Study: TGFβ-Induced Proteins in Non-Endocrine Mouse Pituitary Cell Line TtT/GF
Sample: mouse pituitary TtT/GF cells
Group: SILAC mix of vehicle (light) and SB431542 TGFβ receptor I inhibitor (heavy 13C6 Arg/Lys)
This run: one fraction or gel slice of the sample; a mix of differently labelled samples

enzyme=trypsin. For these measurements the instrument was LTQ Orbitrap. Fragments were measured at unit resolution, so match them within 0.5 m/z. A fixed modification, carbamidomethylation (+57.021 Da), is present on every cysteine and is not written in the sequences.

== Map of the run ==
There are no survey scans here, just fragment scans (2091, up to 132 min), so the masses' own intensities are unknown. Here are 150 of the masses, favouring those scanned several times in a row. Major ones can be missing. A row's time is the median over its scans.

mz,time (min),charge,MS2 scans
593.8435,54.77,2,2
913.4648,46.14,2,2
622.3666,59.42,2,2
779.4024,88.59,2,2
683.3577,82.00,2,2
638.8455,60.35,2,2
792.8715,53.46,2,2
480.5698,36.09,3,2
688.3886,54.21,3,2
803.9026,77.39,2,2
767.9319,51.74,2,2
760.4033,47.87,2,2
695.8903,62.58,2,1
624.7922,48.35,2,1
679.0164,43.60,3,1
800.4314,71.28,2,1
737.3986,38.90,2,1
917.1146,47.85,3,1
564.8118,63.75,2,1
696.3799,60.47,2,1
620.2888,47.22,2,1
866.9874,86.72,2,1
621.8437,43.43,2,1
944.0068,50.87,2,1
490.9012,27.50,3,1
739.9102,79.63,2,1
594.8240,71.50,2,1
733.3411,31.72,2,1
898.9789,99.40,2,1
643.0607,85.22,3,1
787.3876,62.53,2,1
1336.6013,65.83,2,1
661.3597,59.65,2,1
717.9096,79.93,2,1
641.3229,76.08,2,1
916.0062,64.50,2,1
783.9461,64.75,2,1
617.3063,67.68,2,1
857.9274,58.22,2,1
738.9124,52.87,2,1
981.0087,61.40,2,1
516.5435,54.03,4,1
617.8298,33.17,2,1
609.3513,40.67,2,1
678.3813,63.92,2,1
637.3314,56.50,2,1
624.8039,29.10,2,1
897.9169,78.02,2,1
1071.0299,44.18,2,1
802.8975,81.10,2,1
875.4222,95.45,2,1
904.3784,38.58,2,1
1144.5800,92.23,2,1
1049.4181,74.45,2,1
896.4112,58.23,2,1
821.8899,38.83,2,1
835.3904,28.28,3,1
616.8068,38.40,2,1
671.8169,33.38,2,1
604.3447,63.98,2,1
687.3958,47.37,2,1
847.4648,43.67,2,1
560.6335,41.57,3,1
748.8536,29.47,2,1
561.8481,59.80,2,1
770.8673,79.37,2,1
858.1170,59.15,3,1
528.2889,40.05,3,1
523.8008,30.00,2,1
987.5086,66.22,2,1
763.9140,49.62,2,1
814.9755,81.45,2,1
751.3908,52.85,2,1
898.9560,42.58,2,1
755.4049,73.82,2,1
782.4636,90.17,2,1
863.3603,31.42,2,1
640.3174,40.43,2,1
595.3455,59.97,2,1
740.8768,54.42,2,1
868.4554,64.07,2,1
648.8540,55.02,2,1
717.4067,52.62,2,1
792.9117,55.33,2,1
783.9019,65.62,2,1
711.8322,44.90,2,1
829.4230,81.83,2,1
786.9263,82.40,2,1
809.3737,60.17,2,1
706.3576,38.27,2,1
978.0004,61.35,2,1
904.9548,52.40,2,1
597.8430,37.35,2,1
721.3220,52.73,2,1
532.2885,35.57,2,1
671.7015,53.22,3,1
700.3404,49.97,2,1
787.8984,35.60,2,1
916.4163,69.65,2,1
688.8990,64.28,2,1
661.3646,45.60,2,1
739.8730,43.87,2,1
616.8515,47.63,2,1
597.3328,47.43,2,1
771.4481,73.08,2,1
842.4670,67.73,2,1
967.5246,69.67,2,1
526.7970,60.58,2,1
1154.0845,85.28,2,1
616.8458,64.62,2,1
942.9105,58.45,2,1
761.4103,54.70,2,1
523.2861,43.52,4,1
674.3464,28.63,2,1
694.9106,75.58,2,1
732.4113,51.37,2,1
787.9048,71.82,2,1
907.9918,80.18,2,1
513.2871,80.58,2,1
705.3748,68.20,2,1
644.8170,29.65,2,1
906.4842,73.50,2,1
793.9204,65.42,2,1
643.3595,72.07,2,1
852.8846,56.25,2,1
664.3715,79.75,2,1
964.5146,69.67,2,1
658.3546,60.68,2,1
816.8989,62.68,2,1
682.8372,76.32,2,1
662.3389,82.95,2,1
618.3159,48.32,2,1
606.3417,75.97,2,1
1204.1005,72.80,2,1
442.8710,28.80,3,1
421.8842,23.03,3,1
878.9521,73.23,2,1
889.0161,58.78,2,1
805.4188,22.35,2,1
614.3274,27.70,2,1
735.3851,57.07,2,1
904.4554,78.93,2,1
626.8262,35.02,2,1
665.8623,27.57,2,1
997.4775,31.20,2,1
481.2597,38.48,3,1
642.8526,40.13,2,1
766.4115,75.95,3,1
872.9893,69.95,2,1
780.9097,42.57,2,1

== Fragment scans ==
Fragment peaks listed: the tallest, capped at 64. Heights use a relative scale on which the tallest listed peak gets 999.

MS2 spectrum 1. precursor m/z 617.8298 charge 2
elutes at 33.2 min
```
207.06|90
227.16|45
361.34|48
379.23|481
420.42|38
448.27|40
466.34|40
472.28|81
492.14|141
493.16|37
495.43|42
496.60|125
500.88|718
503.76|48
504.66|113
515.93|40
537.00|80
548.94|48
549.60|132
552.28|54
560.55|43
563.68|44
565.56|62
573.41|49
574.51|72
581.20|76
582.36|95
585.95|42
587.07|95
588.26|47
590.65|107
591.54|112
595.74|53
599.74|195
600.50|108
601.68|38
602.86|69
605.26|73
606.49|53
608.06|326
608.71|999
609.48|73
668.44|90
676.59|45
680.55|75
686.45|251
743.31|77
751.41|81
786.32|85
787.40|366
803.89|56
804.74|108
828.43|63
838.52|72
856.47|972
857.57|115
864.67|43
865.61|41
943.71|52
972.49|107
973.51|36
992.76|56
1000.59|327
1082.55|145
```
Peptide call: SFGGVTHGLPEK[Label:13C(6)], confident, 99%
Protein: Very long-chain specific acyl-CoA dehydrogenase, mitochondrial (Acadvl, P50544)
Peak identities:
```
207.06|90 = a2
227.16|45 = ?
361.34|48 = y3-18
379.23|481 = y3
420.42|38 = ?
448.27|40 = b5
466.34|40 = ?
472.28|81 = y9^2
492.14|141 = y4 or y10-18^2
493.16|37 = ?
495.43|42 = ?
496.60|125 = ?
500.88|718 = y10^2
503.76|48 = ?
504.66|113 = ?
515.93|40 = ?
537.00|80 = ?
548.94|48 = ?
549.60|132 = y5 or b6
552.28|54 = ?
560.55|43 = ?
563.68|44 = ?
565.56|62 = ?
573.41|49 = ?
574.51|72 = y11^2
581.20|76 = ?
582.36|95 = ?
585.95|42 = ?
587.07|95 = ?
588.26|47 = ?
590.65|107 = ?
591.54|112 = ?
595.74|53 = ?
599.74|195 = ?
600.50|108 = ?
601.68|38 = ?
602.86|69 = ?
605.26|73 = ?
606.49|53 = ?
608.06|326 = ?
608.71|999 = parent-18^2
609.48|73 = ?
668.44|90 = b7-18 or y6-18
676.59|45 = ?
680.55|75 = ?
686.45|251 = y6 or b7
743.31|77 = b8
751.41|81 = ?
786.32|85 = ?
787.40|366 = y7
803.89|56 = ?
804.74|108 = ?
828.43|63 = a9
838.52|72 = b9-18
856.47|972 = b9
857.57|115 = b9 isotope
864.67|43 = ?
865.61|41 = ?
943.71|52 = y9
972.49|107 = ?
973.51|36 = ?
992.76|56 = ?
1000.59|327 = y10
1082.55|145 = b11
```

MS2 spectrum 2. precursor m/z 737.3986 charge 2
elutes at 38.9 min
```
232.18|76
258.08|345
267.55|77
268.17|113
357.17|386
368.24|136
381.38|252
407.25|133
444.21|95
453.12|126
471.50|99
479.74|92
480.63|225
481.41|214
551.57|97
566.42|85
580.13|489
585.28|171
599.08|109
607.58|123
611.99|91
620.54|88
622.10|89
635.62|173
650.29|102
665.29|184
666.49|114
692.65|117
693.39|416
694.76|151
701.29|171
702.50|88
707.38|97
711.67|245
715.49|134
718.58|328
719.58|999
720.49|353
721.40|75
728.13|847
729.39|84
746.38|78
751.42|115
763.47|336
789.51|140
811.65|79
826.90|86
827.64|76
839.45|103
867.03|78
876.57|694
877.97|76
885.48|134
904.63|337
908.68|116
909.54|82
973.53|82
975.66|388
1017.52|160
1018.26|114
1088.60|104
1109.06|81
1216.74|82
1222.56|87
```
Peptide call: EQQIVIQSSGGLSK, probable, 90%
Protein: Stress-70 protein, mitochondrial (Hspa9, P38647)
Peak identities:
```
232.18|76 = ?
258.08|345 = b2
267.55|77 = ?
268.17|113 = ?
357.17|386 = ?
368.24|136 = b3-18
381.38|252 = ?
407.25|133 = ?
444.21|95 = ?
453.12|126 = ?
471.50|99 = ?
479.74|92 = ?
480.63|225 = ?
481.41|214 = ?
551.57|97 = ?
566.42|85 = ?
580.13|489 = ?
585.28|171 = ?
599.08|109 = ?
607.58|123 = ?
611.99|91 = ?
620.54|88 = ?
622.10|89 = ?
635.62|173 = y7
650.29|102 = ?
665.29|184 = ?
666.49|114 = ?
692.65|117 = ?
693.39|416 = b6-18
694.76|151 = ?
701.29|171 = ?
702.50|88 = ?
707.38|97 = ?
711.67|245 = b6
715.49|134 = ?
718.58|328 = ?
719.58|999 = ?
720.49|353 = ?
721.40|75 = ?
728.13|847 = parent-18^2
729.39|84 = ?
746.38|78 = y8-17
751.42|115 = ?
763.47|336 = y8
789.51|140 = ?
811.65|79 = a7
826.90|86 = ?
827.64|76 = ?
839.45|103 = b7
867.03|78 = ?
876.57|694 = y9
877.97|76 = ?
885.48|134 = ?
904.63|337 = ?
908.68|116 = b8-18
909.54|82 = ?
973.53|82 = ?
975.66|388 = y10
1017.52|160 = ?
1018.26|114 = ?
1088.60|104 = y11
1109.06|81 = ?
1216.74|82 = y12
1222.56|87 = ?
```

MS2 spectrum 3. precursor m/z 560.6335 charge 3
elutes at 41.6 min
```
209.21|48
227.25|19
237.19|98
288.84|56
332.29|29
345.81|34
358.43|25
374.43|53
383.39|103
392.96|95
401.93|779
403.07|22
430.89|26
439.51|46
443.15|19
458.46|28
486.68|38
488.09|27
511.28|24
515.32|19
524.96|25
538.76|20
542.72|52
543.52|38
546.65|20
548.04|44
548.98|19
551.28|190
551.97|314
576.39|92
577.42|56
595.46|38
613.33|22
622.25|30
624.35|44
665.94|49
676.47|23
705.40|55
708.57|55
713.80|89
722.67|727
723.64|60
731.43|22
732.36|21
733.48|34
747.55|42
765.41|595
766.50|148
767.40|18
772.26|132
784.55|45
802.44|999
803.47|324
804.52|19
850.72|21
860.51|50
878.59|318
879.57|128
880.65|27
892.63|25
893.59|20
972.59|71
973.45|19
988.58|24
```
Peptide call: HVLSGTLGIPEHTYR, confident, 99%
Protein: Thy-1 membrane glycoprotein (Thy1, P01831)
Peak identities:
```
209.21|48 = a2
227.25|19 = ?
237.19|98 = b2
288.84|56 = ?
332.29|29 = b3-18
345.81|34 = ?
358.43|25 = ?
374.43|53 = ?
383.39|103 = b8^2
392.96|95 = y6-18^2
401.93|779 = y6^2
403.07|22 = ?
430.89|26 = ?
439.51|46 = ?
443.15|19 = ?
458.46|28 = y7^2
486.68|38 = ?
488.09|27 = ?
511.28|24 = ?
515.32|19 = ?
524.96|25 = ?
538.76|20 = ?
542.72|52 = ?
543.52|38 = ?
546.65|20 = ?
548.04|44 = ?
548.98|19 = ?
551.28|190 = ?
551.97|314 = ?
576.39|92 = y4
577.42|56 = ?
595.46|38 = b6
613.33|22 = ?
622.25|30 = ?
624.35|44 = ?
665.94|49 = y12^2
676.47|23 = ?
705.40|55 = y5
708.57|55 = b7
713.80|89 = y13-18^2 or y13-17^2
722.67|727 = y13^2
723.64|60 = ?
731.43|22 = ?
732.36|21 = ?
733.48|34 = ?
747.55|42 = ?
765.41|595 = b8
766.50|148 = b8 isotope
767.40|18 = ?
772.26|132 = y14^2
784.55|45 = ?
802.44|999 = y6
803.47|324 = y6 isotope
804.52|19 = ?
850.72|21 = ?
860.51|50 = ?
878.59|318 = b9
879.57|128 = b9 isotope
880.65|27 = ?
892.63|25 = ?
893.59|20 = ?
972.59|71 = y8
973.45|19 = y8 isotope
988.58|24 = ?
```

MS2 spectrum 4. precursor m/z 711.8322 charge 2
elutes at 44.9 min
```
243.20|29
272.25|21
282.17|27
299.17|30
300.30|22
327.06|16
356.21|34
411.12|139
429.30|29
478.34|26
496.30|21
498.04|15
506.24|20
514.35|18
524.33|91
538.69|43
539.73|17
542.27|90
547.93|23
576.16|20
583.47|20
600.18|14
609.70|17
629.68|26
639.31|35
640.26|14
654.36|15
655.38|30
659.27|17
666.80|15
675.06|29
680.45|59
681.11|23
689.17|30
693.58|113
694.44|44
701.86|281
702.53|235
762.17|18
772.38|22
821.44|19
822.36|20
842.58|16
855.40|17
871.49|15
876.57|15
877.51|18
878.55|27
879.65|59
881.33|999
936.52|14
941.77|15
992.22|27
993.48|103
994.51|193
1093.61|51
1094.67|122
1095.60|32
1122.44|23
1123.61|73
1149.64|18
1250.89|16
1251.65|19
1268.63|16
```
Peptide call: EGLELPEDEEEK[Label:13C(6)], confident, 99%
Protein: Heat shock protein HSP 90-beta (Hsp90ab1, P11499) (or a close relative)
Peak identities:
```
243.20|29 = ?
272.25|21 = a3
282.17|27 = ?
299.17|30 = ?
300.30|22 = ?
327.06|16 = ?
356.21|34 = ?
411.12|139 = y3 or b4-18
429.30|29 = b4
478.34|26 = ?
496.30|21 = ?
498.04|15 = ?
506.24|20 = ?
514.35|18 = ?
524.33|91 = b5-18
538.69|43 = ?
539.73|17 = ?
542.27|90 = b5
547.93|23 = ?
576.16|20 = ?
583.47|20 = ?
600.18|14 = ?
609.70|17 = ?
629.68|26 = ?
639.31|35 = b6
640.26|14 = b6 isotope
654.36|15 = ?
655.38|30 = y5
659.27|17 = ?
666.80|15 = ?
675.06|29 = ?
680.45|59 = ?
681.11|23 = ?
689.17|30 = ?
693.58|113 = ?
694.44|44 = ?
701.86|281 = ?
702.53|235 = parent-18^2
762.17|18 = ?
772.38|22 = ?
821.44|19 = ?
822.36|20 = ?
842.58|16 = ?
855.40|17 = ?
871.49|15 = ?
876.57|15 = ?
877.51|18 = ?
878.55|27 = ?
879.65|59 = ?
881.33|999 = y7
936.52|14 = ?
941.77|15 = ?
992.22|27 = ?
993.48|103 = ?
994.51|193 = y8
1093.61|51 = ?
1094.67|122 = ?
1095.60|32 = ?
1122.44|23 = ?
1123.61|73 = ?
1149.64|18 = ?
1250.89|16 = ?
1251.65|19 = ?
1268.63|16 = ?
```

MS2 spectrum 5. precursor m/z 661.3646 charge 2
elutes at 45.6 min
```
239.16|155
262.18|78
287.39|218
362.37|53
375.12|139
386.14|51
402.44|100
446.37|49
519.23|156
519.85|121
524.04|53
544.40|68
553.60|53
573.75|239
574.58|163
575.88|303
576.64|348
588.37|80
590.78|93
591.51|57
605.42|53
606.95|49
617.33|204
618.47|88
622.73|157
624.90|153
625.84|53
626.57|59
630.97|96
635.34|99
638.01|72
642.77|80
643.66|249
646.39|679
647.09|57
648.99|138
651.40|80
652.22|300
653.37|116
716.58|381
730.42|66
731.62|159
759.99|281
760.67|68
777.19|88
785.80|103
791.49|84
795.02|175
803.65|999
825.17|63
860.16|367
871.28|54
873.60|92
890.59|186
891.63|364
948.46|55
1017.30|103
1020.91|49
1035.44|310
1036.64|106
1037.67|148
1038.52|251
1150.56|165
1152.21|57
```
Peptide call: AVLFCLSEDK[Label:13C(6)]K[Label:13C(6)], confident, 99%
Protein: Cofilin-1 (Cfl1, P18760)
Peak identities:
```
239.16|155 = ?
262.18|78 = ?
287.39|218 = y2
362.37|53 = ?
375.12|139 = ?
386.14|51 = ?
402.44|100 = y3
446.37|49 = y7^2
519.23|156 = ?
519.85|121 = y8^2
524.04|53 = ?
544.40|68 = ?
553.60|53 = ?
573.75|239 = ?
574.58|163 = ?
575.88|303 = ?
576.64|348 = y9^2
588.37|80 = ?
590.78|93 = ?
591.51|57 = b5
605.42|53 = ?
606.95|49 = ?
617.33|204 = ?
618.47|88 = ?
622.73|157 = ?
624.90|153 = ?
625.84|53 = ?
626.57|59 = ?
630.97|96 = ?
635.34|99 = ?
638.01|72 = ?
642.77|80 = ?
643.66|249 = ?
646.39|679 = ?
647.09|57 = ?
648.99|138 = ?
651.40|80 = ?
652.22|300 = parent-18^2
653.37|116 = ?
716.58|381 = ?
730.42|66 = ?
731.62|159 = y6
759.99|281 = ?
760.67|68 = ?
777.19|88 = ?
785.80|103 = ?
791.49|84 = b7
795.02|175 = ?
803.65|999 = ?
825.17|63 = ?
860.16|367 = ?
871.28|54 = ?
873.60|92 = y7-18
890.59|186 = ?
891.63|364 = y7
948.46|55 = ?
1017.30|103 = ?
1020.91|49 = ?
1035.44|310 = b9
1036.64|106 = ?
1037.67|148 = ?
1038.52|251 = y8
1150.56|165 = ?
1152.21|57 = ?
```

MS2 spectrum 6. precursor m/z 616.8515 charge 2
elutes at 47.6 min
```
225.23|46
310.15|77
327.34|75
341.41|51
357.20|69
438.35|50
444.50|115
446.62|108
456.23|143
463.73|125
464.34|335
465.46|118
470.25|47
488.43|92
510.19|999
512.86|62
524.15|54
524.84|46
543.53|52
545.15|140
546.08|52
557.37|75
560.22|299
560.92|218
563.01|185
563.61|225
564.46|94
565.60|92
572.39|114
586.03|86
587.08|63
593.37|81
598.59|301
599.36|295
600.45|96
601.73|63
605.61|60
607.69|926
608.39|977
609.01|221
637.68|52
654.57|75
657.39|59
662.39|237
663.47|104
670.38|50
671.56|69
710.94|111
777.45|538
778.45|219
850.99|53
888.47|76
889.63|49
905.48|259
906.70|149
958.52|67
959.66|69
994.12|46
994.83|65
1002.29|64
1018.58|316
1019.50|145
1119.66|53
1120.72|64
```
Peptide call: ITLQDVVSHSK[Label:13C(6)], confident, 99%
Protein: Ras GTPase-activating-like protein IQGAP1 (Iqgap1, Q9JKF1)
Peak identities:
```
225.23|46 = ?
310.15|77 = b3-18
327.34|75 = ?
341.41|51 = ?
357.20|69 = ?
438.35|50 = b4-18
444.50|115 = ?
446.62|108 = ?
456.23|143 = b4
463.73|125 = ?
464.34|335 = y4
465.46|118 = y4 isotope
470.25|47 = ?
488.43|92 = ?
510.19|999 = y9^2
512.86|62 = ?
524.15|54 = ?
524.84|46 = ?
543.53|52 = ?
545.15|140 = ?
546.08|52 = ?
557.37|75 = ?
560.22|299 = ?
560.92|218 = ?
563.01|185 = ?
563.61|225 = ?
564.46|94 = ?
565.60|92 = ?
572.39|114 = ?
586.03|86 = ?
587.08|63 = ?
593.37|81 = ?
598.59|301 = ?
599.36|295 = ?
600.45|96 = ?
601.73|63 = ?
605.61|60 = ?
607.69|926 = parent-18^2
608.39|977 = ?
609.01|221 = ?
637.68|52 = ?
654.57|75 = ?
657.39|59 = ?
662.39|237 = y6
663.47|104 = y6 isotope
670.38|50 = b6
671.56|69 = ?
710.94|111 = ?
777.45|538 = y7
778.45|219 = y7 isotope
850.99|53 = ?
888.47|76 = y8-17
889.63|49 = y8-17 isotope
905.48|259 = y8
906.70|149 = ?
958.52|67 = ?
959.66|69 = ?
994.12|46 = ?
994.83|65 = ?
1002.29|64 = ?
1018.58|316 = y9
1019.50|145 = y9 isotope
1119.66|53 = y10
1120.72|64 = ?
```

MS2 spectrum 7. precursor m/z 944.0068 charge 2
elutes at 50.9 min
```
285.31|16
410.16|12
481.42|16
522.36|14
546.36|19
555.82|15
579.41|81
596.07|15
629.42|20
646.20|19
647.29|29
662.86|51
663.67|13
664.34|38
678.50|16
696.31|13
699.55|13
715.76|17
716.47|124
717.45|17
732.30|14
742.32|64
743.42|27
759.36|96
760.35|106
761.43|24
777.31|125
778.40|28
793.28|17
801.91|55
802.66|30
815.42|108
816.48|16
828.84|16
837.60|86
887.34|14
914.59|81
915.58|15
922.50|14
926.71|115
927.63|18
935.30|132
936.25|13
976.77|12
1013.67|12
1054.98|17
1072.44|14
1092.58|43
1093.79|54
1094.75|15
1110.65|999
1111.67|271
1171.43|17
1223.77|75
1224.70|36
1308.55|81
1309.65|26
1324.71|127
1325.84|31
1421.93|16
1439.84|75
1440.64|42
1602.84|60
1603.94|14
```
Peptide call: NVAYDTLPVVVHGNGPTK[Label:13C(6)], confident, 99%
Protein: Multifunctional procollagen lysine hydroxylase and glycosyltransferase LH3 (Plod3, Q9R0E1)
Peak identities:
```
285.31|16 = ?
410.16|12 = ?
481.42|16 = ?
522.36|14 = ?
546.36|19 = ?
555.82|15 = ?
579.41|81 = y6
596.07|15 = ?
629.42|20 = ?
646.20|19 = ?
647.29|29 = b6-17
662.86|51 = y13^2
663.67|13 = ?
664.34|38 = b6
678.50|16 = ?
696.31|13 = ?
699.55|13 = ?
715.76|17 = ?
716.47|124 = y7
717.45|17 = y7 isotope
732.30|14 = ?
742.32|64 = ?
743.42|27 = ?
759.36|96 = b7-18
760.35|106 = b7-17
761.43|24 = b7-17 isotope
777.31|125 = b7
778.40|28 = b7 isotope
793.28|17 = ?
801.91|55 = y15^2
802.66|30 = ?
815.42|108 = y8
816.48|16 = y8 isotope
828.84|16 = ?
837.60|86 = y16^2
887.34|14 = ?
914.59|81 = y9
915.58|15 = y9 isotope
922.50|14 = ?
926.71|115 = ?
927.63|18 = ?
935.30|132 = parent-18^2
936.25|13 = ?
976.77|12 = ?
1013.67|12 = ?
1054.98|17 = ?
1072.44|14 = ?
1092.58|43 = y11-18
1093.79|54 = y11-17
1094.75|15 = y11-17 isotope
1110.65|999 = y11
1111.67|271 = y11 isotope
1171.43|17 = ?
1223.77|75 = y12
1224.70|36 = y12 isotope
1308.55|81 = b12
1309.65|26 = b12 isotope
1324.71|127 = y13
1325.84|31 = y13 isotope
1421.93|16 = ?
1439.84|75 = y14
1440.64|42 = ?
1602.84|60 = y15
1603.94|14 = y15 isotope
```

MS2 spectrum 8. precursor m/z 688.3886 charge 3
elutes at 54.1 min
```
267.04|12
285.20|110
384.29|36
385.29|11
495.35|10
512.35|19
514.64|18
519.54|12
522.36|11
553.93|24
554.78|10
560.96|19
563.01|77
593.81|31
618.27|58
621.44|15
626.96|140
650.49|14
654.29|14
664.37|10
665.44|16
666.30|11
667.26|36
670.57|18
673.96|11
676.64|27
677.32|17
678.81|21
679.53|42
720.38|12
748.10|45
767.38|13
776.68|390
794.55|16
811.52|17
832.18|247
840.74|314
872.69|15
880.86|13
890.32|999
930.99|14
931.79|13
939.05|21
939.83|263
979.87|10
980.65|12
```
Peptide call: NAVVQGLEQPHGLVVHPLR, confident, 99%
Protein: Prolow-density lipoprotein receptor-related protein 1 (Lrp1, Q91ZX7)
Peak identities:
```
267.04|12 = ?
285.20|110 = b3
384.29|36 = b4
385.29|11 = ?
495.35|10 = ?
512.35|19 = ?
514.64|18 = ?
519.54|12 = ?
522.36|11 = ?
553.93|24 = y10-18^2
554.78|10 = ?
560.96|19 = ?
563.01|77 = y10^2
593.81|31 = y16^3
618.27|58 = ?
621.44|15 = ?
626.96|140 = y11^2
650.49|14 = ?
654.29|14 = ?
664.37|10 = ?
665.44|16 = ?
666.30|11 = ?
667.26|36 = ?
670.57|18 = ?
673.96|11 = ?
676.64|27 = ?
677.32|17 = ?
678.81|21 = ?
679.53|42 = ?
720.38|12 = ?
748.10|45 = y13^2
767.38|13 = ?
776.68|390 = y14^2
794.55|16 = ?
811.52|17 = ?
832.18|247 = ?
840.74|314 = y15^2
872.69|15 = ?
880.86|13 = ?
890.32|999 = y16^2
930.99|14 = ?
931.79|13 = ?
939.05|21 = ?
939.83|263 = y17^2
979.87|10 = ?
980.65|12 = ?
```

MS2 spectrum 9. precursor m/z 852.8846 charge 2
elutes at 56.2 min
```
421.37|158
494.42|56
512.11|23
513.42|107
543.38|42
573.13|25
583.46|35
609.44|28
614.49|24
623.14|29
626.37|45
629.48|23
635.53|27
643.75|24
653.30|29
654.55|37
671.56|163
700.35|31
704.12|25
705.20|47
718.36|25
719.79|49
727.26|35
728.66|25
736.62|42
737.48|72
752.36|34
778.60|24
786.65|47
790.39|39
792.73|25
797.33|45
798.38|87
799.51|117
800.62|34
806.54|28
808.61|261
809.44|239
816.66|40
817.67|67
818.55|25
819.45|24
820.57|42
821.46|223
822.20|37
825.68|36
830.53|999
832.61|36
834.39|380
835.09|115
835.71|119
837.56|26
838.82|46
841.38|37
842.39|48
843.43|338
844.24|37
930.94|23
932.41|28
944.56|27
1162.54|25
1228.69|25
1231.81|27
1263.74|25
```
Peptide call: MIVECVMNNATCTR[Label:13C(6)], unlikely, 30%
Protein: Fatty acid-binding protein 5 (Fabp5, Q05816), if the peptide is right
Peak identities:
```
421.37|158 = ?
494.42|56 = ?
512.11|23 = ?
513.42|107 = ?
543.38|42 = y4
573.13|25 = ?
583.46|35 = ?
609.44|28 = ?
614.49|24 = y5
623.14|29 = ?
626.37|45 = ?
629.48|23 = ?
635.53|27 = ?
643.75|24 = ?
653.30|29 = ?
654.55|37 = ?
671.56|163 = ?
700.35|31 = ?
704.12|25 = ?
705.20|47 = ?
718.36|25 = ?
719.79|49 = ?
727.26|35 = ?
728.66|25 = ?
736.62|42 = ?
737.48|72 = ?
752.36|34 = ?
778.60|24 = ?
786.65|47 = ?
790.39|39 = ?
792.73|25 = ?
797.33|45 = ?
798.38|87 = ?
799.51|117 = ?
800.62|34 = ?
806.54|28 = ?
808.61|261 = ?
809.44|239 = ?
816.66|40 = ?
817.67|67 = ?
818.55|25 = ?
819.45|24 = ?
820.57|42 = ?
821.46|223 = ?
822.20|37 = ?
825.68|36 = ?
830.53|999 = ?
832.61|36 = ?
834.39|380 = ?
835.09|115 = ?
835.71|119 = ?
837.56|26 = ?
838.82|46 = ?
841.38|37 = ?
842.39|48 = y7
843.43|338 = parent-18^2
844.24|37 = ?
930.94|23 = ?
932.41|28 = ?
944.56|27 = ?
1162.54|25 = b10
1228.69|25 = ?
1231.81|27 = ?
1263.74|25 = b11
```

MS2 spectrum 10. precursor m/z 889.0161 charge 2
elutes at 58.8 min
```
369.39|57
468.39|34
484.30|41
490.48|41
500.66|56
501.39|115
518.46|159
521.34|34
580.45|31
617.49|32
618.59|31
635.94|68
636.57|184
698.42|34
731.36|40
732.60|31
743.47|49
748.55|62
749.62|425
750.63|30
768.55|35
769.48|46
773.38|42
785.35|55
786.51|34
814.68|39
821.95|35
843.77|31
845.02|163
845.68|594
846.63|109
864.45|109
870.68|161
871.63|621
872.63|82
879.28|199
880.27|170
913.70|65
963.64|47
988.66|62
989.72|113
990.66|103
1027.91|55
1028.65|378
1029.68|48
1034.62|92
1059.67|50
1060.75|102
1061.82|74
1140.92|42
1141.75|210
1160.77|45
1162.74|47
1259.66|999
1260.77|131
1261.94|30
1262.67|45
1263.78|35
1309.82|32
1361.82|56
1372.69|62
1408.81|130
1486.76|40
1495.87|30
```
Peptide call: K[Label:13C(6)]GVNLPGAAVDLPAVSEK[Label:13C(6)], confident, 99%
Protein: Pyruvate kinase PKM (Pkm, P52480)
Peak identities:
```
369.39|57 = y3
468.39|34 = y4
484.30|41 = ?
490.48|41 = a5
500.66|56 = ?
501.39|115 = b5-17
518.46|159 = b5
521.34|34 = y5-18
580.45|31 = ?
617.49|32 = ?
618.59|31 = ?
635.94|68 = ?
636.57|184 = y6
698.42|34 = ?
731.36|40 = ?
732.60|31 = ?
743.47|49 = b8
748.55|62 = ?
749.62|425 = y7
750.63|30 = y7 isotope
768.55|35 = ?
769.48|46 = ?
773.38|42 = ?
785.35|55 = ?
786.51|34 = ?
814.68|39 = b9
821.95|35 = ?
843.77|31 = ?
845.02|163 = ?
845.68|594 = ?
846.63|109 = ?
864.45|109 = y8
870.68|161 = ?
871.63|621 = ?
872.63|82 = ?
879.28|199 = ?
880.27|170 = ?
913.70|65 = b10
963.64|47 = y9
988.66|62 = ?
989.72|113 = ?
990.66|103 = ?
1027.91|55 = ?
1028.65|378 = b11
1029.68|48 = b11 isotope
1034.62|92 = y10
1059.67|50 = ?
1060.75|102 = ?
1061.82|74 = ?
1140.92|42 = ?
1141.75|210 = b12
1160.77|45 = ?
1162.74|47 = y12
1259.66|999 = y13
1260.77|131 = y13 isotope
1261.94|30 = ?
1262.67|45 = ?
1263.78|35 = ?
1309.82|32 = b14
1361.82|56 = ?
1372.69|62 = ?
1408.81|130 = b15
1486.76|40 = y15
1495.87|30 = b16
```

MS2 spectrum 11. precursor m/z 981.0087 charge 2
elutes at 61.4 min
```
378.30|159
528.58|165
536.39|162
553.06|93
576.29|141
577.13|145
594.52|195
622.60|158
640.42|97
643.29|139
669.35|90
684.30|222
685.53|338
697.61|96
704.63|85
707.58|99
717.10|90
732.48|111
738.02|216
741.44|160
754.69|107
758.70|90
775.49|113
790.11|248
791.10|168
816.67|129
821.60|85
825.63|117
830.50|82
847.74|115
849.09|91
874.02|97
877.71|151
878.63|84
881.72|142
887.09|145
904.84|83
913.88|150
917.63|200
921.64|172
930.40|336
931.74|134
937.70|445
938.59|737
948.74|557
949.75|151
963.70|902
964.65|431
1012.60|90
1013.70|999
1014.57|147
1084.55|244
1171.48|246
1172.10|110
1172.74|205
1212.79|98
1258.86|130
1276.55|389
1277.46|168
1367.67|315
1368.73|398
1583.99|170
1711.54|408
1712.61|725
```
Peptide call: TYITDPVSAPCAPPLQPK[Label:13C(6)], confident, 99%
Protein: Lipoma-preferred partner homolog (Lpp, Q8BFW7)
Peak identities:
```
378.30|159 = y3 or b3
528.58|165 = ?
536.39|162 = ?
553.06|93 = ?
576.29|141 = b5-18
577.13|145 = ?
594.52|195 = b5
622.60|158 = ?
640.42|97 = ?
643.29|139 = ?
669.35|90 = ?
684.30|222 = y13^2
685.53|338 = y6
697.61|96 = ?
704.63|85 = ?
707.58|99 = ?
717.10|90 = ?
732.48|111 = ?
738.02|216 = ?
741.44|160 = ?
754.69|107 = ?
758.70|90 = ?
775.49|113 = ?
790.11|248 = ?
791.10|168 = ?
816.67|129 = ?
821.60|85 = ?
825.63|117 = ?
830.50|82 = ?
847.74|115 = ?
849.09|91 = y16^2
874.02|97 = ?
877.71|151 = b8
878.63|84 = b8 isotope
881.72|142 = ?
887.09|145 = ?
904.84|83 = ?
913.88|150 = ?
917.63|200 = ?
921.64|172 = ?
930.40|336 = y17^2 or b9-18
931.74|134 = ?
937.70|445 = ?
938.59|737 = ?
948.74|557 = b9
949.75|151 = b9 isotope
963.70|902 = ?
964.65|431 = ?
1012.60|90 = ?
1013.70|999 = y9
1014.57|147 = y9 isotope
1084.55|244 = y10
1171.48|246 = y11
1172.10|110 = ?
1172.74|205 = ?
1212.79|98 = ?
1258.86|130 = ?
1276.55|389 = b12
1277.46|168 = b12 isotope
1367.67|315 = y13
1368.73|398 = ?
1583.99|170 = y15 or b15
1711.54|408 = ?
1712.61|725 = ?
```

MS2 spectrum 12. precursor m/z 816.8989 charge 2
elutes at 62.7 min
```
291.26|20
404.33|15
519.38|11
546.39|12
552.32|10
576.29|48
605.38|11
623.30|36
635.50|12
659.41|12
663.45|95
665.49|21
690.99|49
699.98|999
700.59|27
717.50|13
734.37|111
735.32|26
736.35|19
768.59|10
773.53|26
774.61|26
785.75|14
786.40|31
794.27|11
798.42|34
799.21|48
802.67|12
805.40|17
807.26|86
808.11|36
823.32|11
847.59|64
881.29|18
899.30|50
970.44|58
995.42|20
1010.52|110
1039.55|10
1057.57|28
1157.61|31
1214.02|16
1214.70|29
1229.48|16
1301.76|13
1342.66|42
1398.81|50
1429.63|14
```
Peptide call: YAPSGFYIASGDISGK, confident, 99%
Protein: WD repeat-containing protein 1 (Wdr1, O88342)
Peak identities:
```
291.26|20 = y3
404.33|15 = ?
519.38|11 = ?
546.39|12 = ?
552.32|10 = ?
576.29|48 = y6
605.38|11 = ?
623.30|36 = b6
635.50|12 = ?
659.41|12 = ?
663.45|95 = y7
665.49|21 = ?
690.99|49 = y14-18^2
699.98|999 = y14^2
700.59|27 = ?
717.50|13 = ?
734.37|111 = y8
735.32|26 = y8 isotope
736.35|19 = ?
768.59|10 = ?
773.53|26 = ?
774.61|26 = ?
785.75|14 = ?
786.40|31 = b7
794.27|11 = ?
798.42|34 = ?
799.21|48 = ?
802.67|12 = ?
805.40|17 = ?
807.26|86 = ?
808.11|36 = ?
823.32|11 = ?
847.59|64 = y9
881.29|18 = ?
899.30|50 = ?
970.44|58 = b9
995.42|20 = ?
1010.52|110 = y10
1039.55|10 = b10-18
1057.57|28 = b10
1157.61|31 = y11
1214.02|16 = ?
1214.70|29 = y12
1229.48|16 = ?
1301.76|13 = ?
1342.66|42 = b13
1398.81|50 = y14
1429.63|14 = ?
```

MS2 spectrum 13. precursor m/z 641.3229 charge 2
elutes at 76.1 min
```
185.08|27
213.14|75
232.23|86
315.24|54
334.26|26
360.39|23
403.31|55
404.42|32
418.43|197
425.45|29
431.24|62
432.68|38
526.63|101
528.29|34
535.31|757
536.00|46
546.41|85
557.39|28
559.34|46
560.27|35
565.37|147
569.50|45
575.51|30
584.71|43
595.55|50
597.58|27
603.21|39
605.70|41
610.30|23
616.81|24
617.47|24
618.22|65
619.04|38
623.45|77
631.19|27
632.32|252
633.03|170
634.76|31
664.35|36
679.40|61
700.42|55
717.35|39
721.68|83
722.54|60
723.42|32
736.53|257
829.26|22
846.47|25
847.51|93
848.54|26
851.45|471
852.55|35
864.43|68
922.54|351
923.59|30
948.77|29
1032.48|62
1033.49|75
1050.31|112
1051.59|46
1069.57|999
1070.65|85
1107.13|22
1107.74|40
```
Peptide call: IVFADGNFWGR, confident, 99%
Protein: Ornithine aminotransferase, mitochondrial (Oat, P29758)
Peak identities:
```
185.08|27 = ?
213.14|75 = b2
232.23|86 = y2
315.24|54 = ?
334.26|26 = ?
360.39|23 = b3
403.31|55 = a4
404.42|32 = ?
418.43|197 = y3
425.45|29 = ?
431.24|62 = b4
432.68|38 = ?
526.63|101 = ?
528.29|34 = b5-18
535.31|757 = y9^2
536.00|46 = ?
546.41|85 = b5
557.39|28 = ?
559.34|46 = ?
560.27|35 = ?
565.37|147 = y4
569.50|45 = ?
575.51|30 = ?
584.71|43 = ?
595.55|50 = ?
597.58|27 = ?
603.21|39 = ?
605.70|41 = ?
610.30|23 = ?
616.81|24 = ?
617.47|24 = ?
618.22|65 = ?
619.04|38 = ?
623.45|77 = ?
631.19|27 = ?
632.32|252 = parent-18^2
633.03|170 = ?
634.76|31 = ?
664.35|36 = ?
679.40|61 = y5
700.42|55 = b7-17
717.35|39 = b7
721.68|83 = ?
722.54|60 = ?
723.42|32 = ?
736.53|257 = y6
829.26|22 = ?
846.47|25 = b8-18
847.51|93 = b8-17
848.54|26 = b8-17 isotope
851.45|471 = y7
852.55|35 = y7 isotope
864.43|68 = b8
922.54|351 = y8
923.59|30 = y8 isotope
948.77|29 = ?
1032.48|62 = b9-18
1033.49|75 = b9-17
1050.31|112 = b9
1051.59|46 = y9-18
1069.57|999 = y9
1070.65|85 = y9 isotope
1107.13|22 = ?
1107.74|40 = b10
```

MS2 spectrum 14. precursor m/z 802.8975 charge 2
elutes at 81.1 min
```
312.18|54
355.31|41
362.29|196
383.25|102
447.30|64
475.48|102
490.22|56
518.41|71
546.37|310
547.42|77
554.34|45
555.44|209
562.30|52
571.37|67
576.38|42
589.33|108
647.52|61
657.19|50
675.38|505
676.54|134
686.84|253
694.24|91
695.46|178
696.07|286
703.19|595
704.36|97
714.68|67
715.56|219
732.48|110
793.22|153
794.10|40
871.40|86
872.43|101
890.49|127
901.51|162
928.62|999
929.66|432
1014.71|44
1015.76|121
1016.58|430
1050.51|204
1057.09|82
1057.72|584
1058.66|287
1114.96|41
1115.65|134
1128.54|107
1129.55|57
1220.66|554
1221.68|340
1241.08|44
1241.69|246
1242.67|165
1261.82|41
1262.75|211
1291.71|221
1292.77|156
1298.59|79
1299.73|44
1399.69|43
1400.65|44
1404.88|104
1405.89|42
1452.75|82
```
Peptide call: TIQFVDWCPTGFK[Label:13C(6)], confident, 99%
Protein: Tubulin alpha-1A chain (Tuba1a, P68369) (or a close relative)
Peak identities:
```
312.18|54 = ?
355.31|41 = ?
362.29|196 = ?
383.25|102 = ?
447.30|64 = ?
475.48|102 = ?
490.22|56 = b4
518.41|71 = ?
546.37|310 = ?
547.42|77 = ?
554.34|45 = ?
555.44|209 = y5
562.30|52 = ?
571.37|67 = b5-18
576.38|42 = ?
589.33|108 = b5
647.52|61 = ?
657.19|50 = ?
675.38|505 = ?
676.54|134 = ?
686.84|253 = ?
694.24|91 = ?
695.46|178 = ?
696.07|286 = y11^2
703.19|595 = ?
704.36|97 = ?
714.68|67 = ?
715.56|219 = y6
732.48|110 = ?
793.22|153 = ?
794.10|40 = ?
871.40|86 = ?
872.43|101 = ?
890.49|127 = b7
901.51|162 = y7
928.62|999 = ?
929.66|432 = ?
1014.71|44 = ?
1015.76|121 = ?
1016.58|430 = y8
1050.51|204 = b8
1057.09|82 = ?
1057.72|584 = ?
1058.66|287 = ?
1114.96|41 = ?
1115.65|134 = y9
1128.54|107 = ?
1129.55|57 = ?
1220.66|554 = a10
1221.68|340 = ?
1241.08|44 = ?
1241.69|246 = ?
1242.67|165 = ?
1261.82|41 = ?
1262.75|211 = y10
1291.71|221 = ?
1292.77|156 = ?
1298.59|79 = ?
1299.73|44 = ?
1399.69|43 = ?
1400.65|44 = ?
1404.88|104 = ?
1405.89|42 = ?
1452.75|82 = b12
```

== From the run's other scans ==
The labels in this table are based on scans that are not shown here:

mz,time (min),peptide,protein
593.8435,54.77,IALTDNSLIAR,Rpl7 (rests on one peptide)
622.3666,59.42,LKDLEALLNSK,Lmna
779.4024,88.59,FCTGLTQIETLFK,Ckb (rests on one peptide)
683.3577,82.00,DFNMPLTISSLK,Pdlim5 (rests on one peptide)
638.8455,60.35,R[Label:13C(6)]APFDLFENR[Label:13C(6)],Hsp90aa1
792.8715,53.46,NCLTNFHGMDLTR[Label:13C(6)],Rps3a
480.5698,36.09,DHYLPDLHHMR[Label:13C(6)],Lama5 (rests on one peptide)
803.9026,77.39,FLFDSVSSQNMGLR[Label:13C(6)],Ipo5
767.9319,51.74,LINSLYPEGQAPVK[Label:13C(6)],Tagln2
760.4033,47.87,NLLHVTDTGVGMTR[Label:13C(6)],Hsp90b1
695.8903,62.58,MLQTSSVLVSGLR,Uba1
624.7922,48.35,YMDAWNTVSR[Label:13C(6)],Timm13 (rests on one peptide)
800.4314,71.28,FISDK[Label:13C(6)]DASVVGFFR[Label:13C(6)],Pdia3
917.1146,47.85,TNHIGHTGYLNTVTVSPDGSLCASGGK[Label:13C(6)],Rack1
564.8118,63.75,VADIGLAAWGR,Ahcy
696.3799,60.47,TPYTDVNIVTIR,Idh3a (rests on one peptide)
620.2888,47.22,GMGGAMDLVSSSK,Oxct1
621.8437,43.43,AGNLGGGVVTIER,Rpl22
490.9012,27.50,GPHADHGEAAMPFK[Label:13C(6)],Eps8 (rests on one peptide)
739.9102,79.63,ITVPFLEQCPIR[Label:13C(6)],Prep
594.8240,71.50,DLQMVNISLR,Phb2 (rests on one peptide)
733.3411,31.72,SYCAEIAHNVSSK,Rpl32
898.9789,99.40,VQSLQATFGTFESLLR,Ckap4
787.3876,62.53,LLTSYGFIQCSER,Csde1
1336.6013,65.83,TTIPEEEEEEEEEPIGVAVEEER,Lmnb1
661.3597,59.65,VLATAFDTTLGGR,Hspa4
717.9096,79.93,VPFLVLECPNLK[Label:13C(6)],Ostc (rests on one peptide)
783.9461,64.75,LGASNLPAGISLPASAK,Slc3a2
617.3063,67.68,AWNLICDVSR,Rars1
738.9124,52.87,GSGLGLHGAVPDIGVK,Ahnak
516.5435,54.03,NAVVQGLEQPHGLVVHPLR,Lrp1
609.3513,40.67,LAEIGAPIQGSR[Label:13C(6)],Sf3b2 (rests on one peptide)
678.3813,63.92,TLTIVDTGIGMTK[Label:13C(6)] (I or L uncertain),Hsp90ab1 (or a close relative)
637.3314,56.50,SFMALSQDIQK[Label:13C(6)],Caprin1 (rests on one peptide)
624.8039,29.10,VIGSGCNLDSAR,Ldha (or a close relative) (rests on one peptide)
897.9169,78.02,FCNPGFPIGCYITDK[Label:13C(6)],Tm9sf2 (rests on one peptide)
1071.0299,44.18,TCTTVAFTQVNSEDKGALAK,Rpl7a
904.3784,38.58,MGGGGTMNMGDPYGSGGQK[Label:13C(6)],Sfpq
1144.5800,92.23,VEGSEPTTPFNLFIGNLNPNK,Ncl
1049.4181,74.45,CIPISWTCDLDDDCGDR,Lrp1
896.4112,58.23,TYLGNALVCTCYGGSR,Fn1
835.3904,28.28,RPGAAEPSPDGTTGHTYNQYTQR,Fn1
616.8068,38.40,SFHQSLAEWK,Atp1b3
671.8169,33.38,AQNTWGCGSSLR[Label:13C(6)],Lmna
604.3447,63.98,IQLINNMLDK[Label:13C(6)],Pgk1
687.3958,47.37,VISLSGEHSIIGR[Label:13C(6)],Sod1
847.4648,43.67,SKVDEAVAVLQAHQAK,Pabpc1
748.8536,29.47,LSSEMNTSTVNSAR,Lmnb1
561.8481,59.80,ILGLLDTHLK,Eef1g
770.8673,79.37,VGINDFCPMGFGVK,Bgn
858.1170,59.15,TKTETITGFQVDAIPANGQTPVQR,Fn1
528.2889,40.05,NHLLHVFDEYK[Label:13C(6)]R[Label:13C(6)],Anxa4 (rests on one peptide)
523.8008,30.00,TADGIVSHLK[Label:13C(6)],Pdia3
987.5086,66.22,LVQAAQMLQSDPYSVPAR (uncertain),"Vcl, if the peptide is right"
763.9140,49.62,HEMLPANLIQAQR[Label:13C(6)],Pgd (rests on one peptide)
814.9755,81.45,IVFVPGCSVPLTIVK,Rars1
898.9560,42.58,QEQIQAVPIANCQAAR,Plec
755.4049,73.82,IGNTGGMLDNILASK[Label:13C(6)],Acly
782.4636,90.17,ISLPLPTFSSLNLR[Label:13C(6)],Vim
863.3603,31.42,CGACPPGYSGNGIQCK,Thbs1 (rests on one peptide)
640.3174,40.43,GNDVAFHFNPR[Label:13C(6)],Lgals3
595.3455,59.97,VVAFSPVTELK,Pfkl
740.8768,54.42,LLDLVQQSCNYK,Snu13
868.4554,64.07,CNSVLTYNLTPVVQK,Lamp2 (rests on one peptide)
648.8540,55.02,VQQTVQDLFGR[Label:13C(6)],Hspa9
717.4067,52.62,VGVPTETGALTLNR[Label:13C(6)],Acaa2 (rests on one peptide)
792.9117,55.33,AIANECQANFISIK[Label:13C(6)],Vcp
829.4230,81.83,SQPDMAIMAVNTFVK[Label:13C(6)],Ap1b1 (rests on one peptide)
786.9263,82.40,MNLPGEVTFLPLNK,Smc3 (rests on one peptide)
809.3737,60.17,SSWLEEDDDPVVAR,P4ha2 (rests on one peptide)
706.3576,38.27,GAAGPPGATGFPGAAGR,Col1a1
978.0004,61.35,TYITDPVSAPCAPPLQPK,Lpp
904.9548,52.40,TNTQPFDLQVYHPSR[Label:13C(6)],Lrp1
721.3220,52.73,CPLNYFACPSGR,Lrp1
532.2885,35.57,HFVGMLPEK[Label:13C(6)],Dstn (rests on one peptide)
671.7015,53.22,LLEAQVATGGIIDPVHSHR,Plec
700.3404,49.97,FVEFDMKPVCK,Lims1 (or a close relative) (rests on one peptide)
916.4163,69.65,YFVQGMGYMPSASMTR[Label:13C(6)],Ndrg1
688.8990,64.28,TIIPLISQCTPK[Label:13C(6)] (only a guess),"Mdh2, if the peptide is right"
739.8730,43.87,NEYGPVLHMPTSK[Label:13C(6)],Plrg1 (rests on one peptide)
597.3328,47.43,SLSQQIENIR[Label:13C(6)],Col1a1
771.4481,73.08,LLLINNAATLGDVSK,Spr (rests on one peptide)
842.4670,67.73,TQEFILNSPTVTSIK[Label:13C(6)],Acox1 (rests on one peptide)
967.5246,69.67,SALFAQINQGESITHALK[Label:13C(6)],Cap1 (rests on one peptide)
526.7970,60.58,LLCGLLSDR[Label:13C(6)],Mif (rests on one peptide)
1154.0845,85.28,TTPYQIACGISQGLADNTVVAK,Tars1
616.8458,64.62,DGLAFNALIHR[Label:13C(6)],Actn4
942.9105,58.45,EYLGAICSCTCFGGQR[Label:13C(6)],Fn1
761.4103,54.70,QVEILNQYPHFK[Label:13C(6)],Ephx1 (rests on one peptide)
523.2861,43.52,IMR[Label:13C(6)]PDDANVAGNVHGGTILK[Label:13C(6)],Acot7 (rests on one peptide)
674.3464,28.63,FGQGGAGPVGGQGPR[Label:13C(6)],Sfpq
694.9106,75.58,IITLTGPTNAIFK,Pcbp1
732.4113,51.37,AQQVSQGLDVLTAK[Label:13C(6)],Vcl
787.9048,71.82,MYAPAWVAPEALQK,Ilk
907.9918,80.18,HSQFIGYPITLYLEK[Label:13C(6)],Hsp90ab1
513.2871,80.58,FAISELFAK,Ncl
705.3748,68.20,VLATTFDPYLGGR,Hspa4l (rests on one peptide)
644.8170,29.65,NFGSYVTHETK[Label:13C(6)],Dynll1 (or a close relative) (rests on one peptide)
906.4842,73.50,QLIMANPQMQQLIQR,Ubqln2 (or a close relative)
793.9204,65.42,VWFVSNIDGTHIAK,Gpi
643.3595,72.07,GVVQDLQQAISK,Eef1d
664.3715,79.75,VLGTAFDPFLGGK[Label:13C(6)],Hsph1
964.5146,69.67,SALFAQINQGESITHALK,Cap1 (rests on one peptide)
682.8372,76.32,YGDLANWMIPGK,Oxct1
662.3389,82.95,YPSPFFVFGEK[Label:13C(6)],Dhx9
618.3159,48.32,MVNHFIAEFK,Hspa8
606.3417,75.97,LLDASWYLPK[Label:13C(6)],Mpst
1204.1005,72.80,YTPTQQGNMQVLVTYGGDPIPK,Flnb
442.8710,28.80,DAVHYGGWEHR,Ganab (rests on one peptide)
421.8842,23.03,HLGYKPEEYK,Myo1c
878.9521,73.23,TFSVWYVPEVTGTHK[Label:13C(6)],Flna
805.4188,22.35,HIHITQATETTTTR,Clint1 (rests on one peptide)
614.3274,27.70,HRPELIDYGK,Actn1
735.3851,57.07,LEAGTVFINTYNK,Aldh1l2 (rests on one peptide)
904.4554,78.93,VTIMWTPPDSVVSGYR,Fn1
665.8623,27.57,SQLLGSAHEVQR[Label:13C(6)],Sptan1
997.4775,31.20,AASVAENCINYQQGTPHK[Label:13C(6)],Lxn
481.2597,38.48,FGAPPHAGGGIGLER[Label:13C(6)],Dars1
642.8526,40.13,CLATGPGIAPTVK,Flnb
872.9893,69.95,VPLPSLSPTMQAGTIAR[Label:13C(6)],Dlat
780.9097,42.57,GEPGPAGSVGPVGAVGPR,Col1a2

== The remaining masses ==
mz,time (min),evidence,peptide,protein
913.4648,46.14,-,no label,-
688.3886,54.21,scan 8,NAVVQGLEQPHGLVVHPLR,Lrp1
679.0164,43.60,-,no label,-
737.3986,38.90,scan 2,EQQIVIQSSGGLSK,Hspa9
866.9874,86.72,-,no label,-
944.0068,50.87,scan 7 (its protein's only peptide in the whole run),NVAYDTLPVVVHGNGPTK[Label:13C(6)],Plod3 (rests on one peptide)
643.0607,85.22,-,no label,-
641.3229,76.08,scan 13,IVFADGNFWGR,Oat
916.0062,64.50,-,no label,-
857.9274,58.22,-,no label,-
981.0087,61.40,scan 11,TYITDPVSAPCAPPLQPK[Label:13C(6)],Lpp
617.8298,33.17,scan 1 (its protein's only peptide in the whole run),SFGGVTHGLPEK[Label:13C(6)],Acadvl (rests on one peptide)
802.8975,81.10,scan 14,TIQFVDWCPTGFK[Label:13C(6)],Tuba1a (or a close relative)
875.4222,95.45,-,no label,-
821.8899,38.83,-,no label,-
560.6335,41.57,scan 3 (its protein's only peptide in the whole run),HVLSGTLGIPEHTYR,Thy1 (rests on one peptide)
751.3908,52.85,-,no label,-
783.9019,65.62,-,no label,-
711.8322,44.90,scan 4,EGLELPEDEEEK[Label:13C(6)],Hsp90ab1 (or a close relative)
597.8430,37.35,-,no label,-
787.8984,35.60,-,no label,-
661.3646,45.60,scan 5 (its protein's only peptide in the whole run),AVLFCLSEDK[Label:13C(6)]K[Label:13C(6)],Cfl1 (rests on one peptide)
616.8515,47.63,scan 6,ITLQDVVSHSK[Label:13C(6)],Iqgap1
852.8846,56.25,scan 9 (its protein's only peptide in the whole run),MIVECVMNNATCTR[Label:13C(6)] (only a guess),"Fabp5, if the peptide is right (rests on one peptide)"
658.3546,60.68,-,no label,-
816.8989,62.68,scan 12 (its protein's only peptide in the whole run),YAPSGFYIASGDISGK,Wdr1 (rests on one peptide)
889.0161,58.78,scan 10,K[Label:13C(6)]GVNLPGAAVDLPAVSEK[Label:13C(6)],Pkm
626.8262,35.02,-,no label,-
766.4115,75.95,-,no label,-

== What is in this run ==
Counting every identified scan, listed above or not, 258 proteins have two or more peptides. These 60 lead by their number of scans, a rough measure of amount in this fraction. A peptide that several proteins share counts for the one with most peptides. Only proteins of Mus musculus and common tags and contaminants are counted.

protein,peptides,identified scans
"Filamin-A (Flna, Q8BTM8)",29,45
"Plectin (Plec, Q9QXS1)",26,38
"Histone H4 (H4c1, P62806)",5,33
"Fibronectin (Fn1, P11276)",23,31
"Filamin-B (Flnb, Q80X90)",13,20
"Prolow-density lipoprotein receptor-related protein 1 (Lrp1, Q91ZX7)",11,19
"Talin-1 (Tln1, P26039)",13,17
"Collagen alpha-1(I) chain (Col1a1, P11087)",11,16
"Myosin-9 (Myh9, Q8VDD5)",11,15
"AHNAK nucleoprotein (Ahnak, E9Q616)",11,15
"Pyruvate kinase PKM (Pkm, P52480)",6,15
"Phosphoglycerate kinase 1 (Pgk1, P09411)",6,14
"Spectrin alpha chain, non-erythrocytic 1 (Sptan1, P16546)",9,13
"Heat shock protein HSP 90-beta (Hsp90ab1, P11499)",6,13
"ATP synthase F(1) complex catalytic subunit beta, mitochondrial (Atp5f1b, P56480)",7,12
"Prelamin-A/C (Lmna, P48678)",6,11
"Elongation factor 1-alpha 1 (Eef1a1, P10126)",7,10
"Heat shock cognate 71 kDa protein (Hspa8, P63017)",7,10
"Alpha-enolase (Eno1, P17182)",5,10
"Galectin-1 (Lgals1, P16045)",2,10
"Tubulin beta-2A chain (Tubb2a, Q7TMM9)",6,8
"Large ribosomal subunit protein uL4 (Rpl4, Q9D8E6)",5,8
"Alpha-mannosidase 2 (Man2a1, P27046)",5,8
"Staphylococcal nuclease domain-containing protein 1 (Snd1, Q78PY7)",5,8
"Heat shock 70 kDa protein 4 (Hspa4, Q61316)",5,8
"Alpha-actinin-1 (Actn1, Q7TPR4)",4,8
"Puromycin-sensitive aminopeptidase (Npepps, Q11011)",5,7
"Vinculin (Vcl, Q64727)",5,7
"Serpin H1 (Serpinh1, P19324)",5,7
"Glucose-6-phosphate isomerase (Gpi, P06745)",5,7
"Dolichyl-diphosphooligosaccharide--protein glycosyltransferase subunit 1 (Rpn1, Q91YQ5)",5,7
"Importin-5 (Ipo5, Q8BKC5)",4,7
"Protein disulfide-isomerase A3 (Pdia3, P27773)",4,7
"Large ribosomal subunit protein uL18 (Rpl5, P47962)",4,7
"Reticulon-4 (Rtn4, Q99P72)",4,7
"Collagen alpha-2(I) chain (Col1a2, Q01149)",6,6
"Cytoplasmic dynein 1 heavy chain 1 (Dync1h1, Q9JHU4)",5,6
"Stress-70 protein, mitochondrial (Hspa9, P38647)",5,6
"Heterogeneous nuclear ribonucleoprotein M (Hnrnpm, Q9D0E1)",5,6
"Malate dehydrogenase, mitochondrial (Mdh2, P08249)",5,6
"Alpha-actinin-4 (Actn4, P57780)",5,6
"Eukaryotic translation initiation factor 3 subunit A (Eif3a, P23116)",4,6
"Large ribosomal subunit protein eL8 (Rpl7a, P12970)",4,6
"Arginine--tRNA ligase, cytoplasmic (Rars1, Q9D0I9)",4,6
"Myoferlin (Myof, Q69ZN7)",4,6
"Glyceraldehyde-3-phosphate dehydrogenase (Gapdh, P16858)",4,6
"Triosephosphate isomerase (Tpi1, P17751)",4,6
"Endoplasmic reticulum chaperone BiP (Hspa5, P20029)",4,6
"Clathrin heavy chain 1 (Cltc, Q68FD5)",4,6
"Elongation factor 1-gamma (Eef1g, Q9D8N0)",4,6
"Heat shock protein HSP 90-alpha (Hsp90aa1, P07901)",3,6
"Lamin-B1 (Lmnb1, P14733)",3,6
"Poly(rC)-binding protein 1 (Pcbp1, P60335)",3,6
"Small ribosomal subunit protein eS25 (Rps25, P62852)",3,6
"Transgelin-2 (Tagln2, Q9WVA4)",3,6
"Endoplasmin (Hsp90b1, P08113)",3,6
"Moesin (Msn, P26041)",3,6
"Aspartate--tRNA ligase, cytoplasmic (Dars1, Q922B2)",3,6
"Leukocyte elastase inhibitor A (Serpinb1a, Q9D154)",3,6
"Protein FAM162A (Fam162a, Q9D6U8)",2,6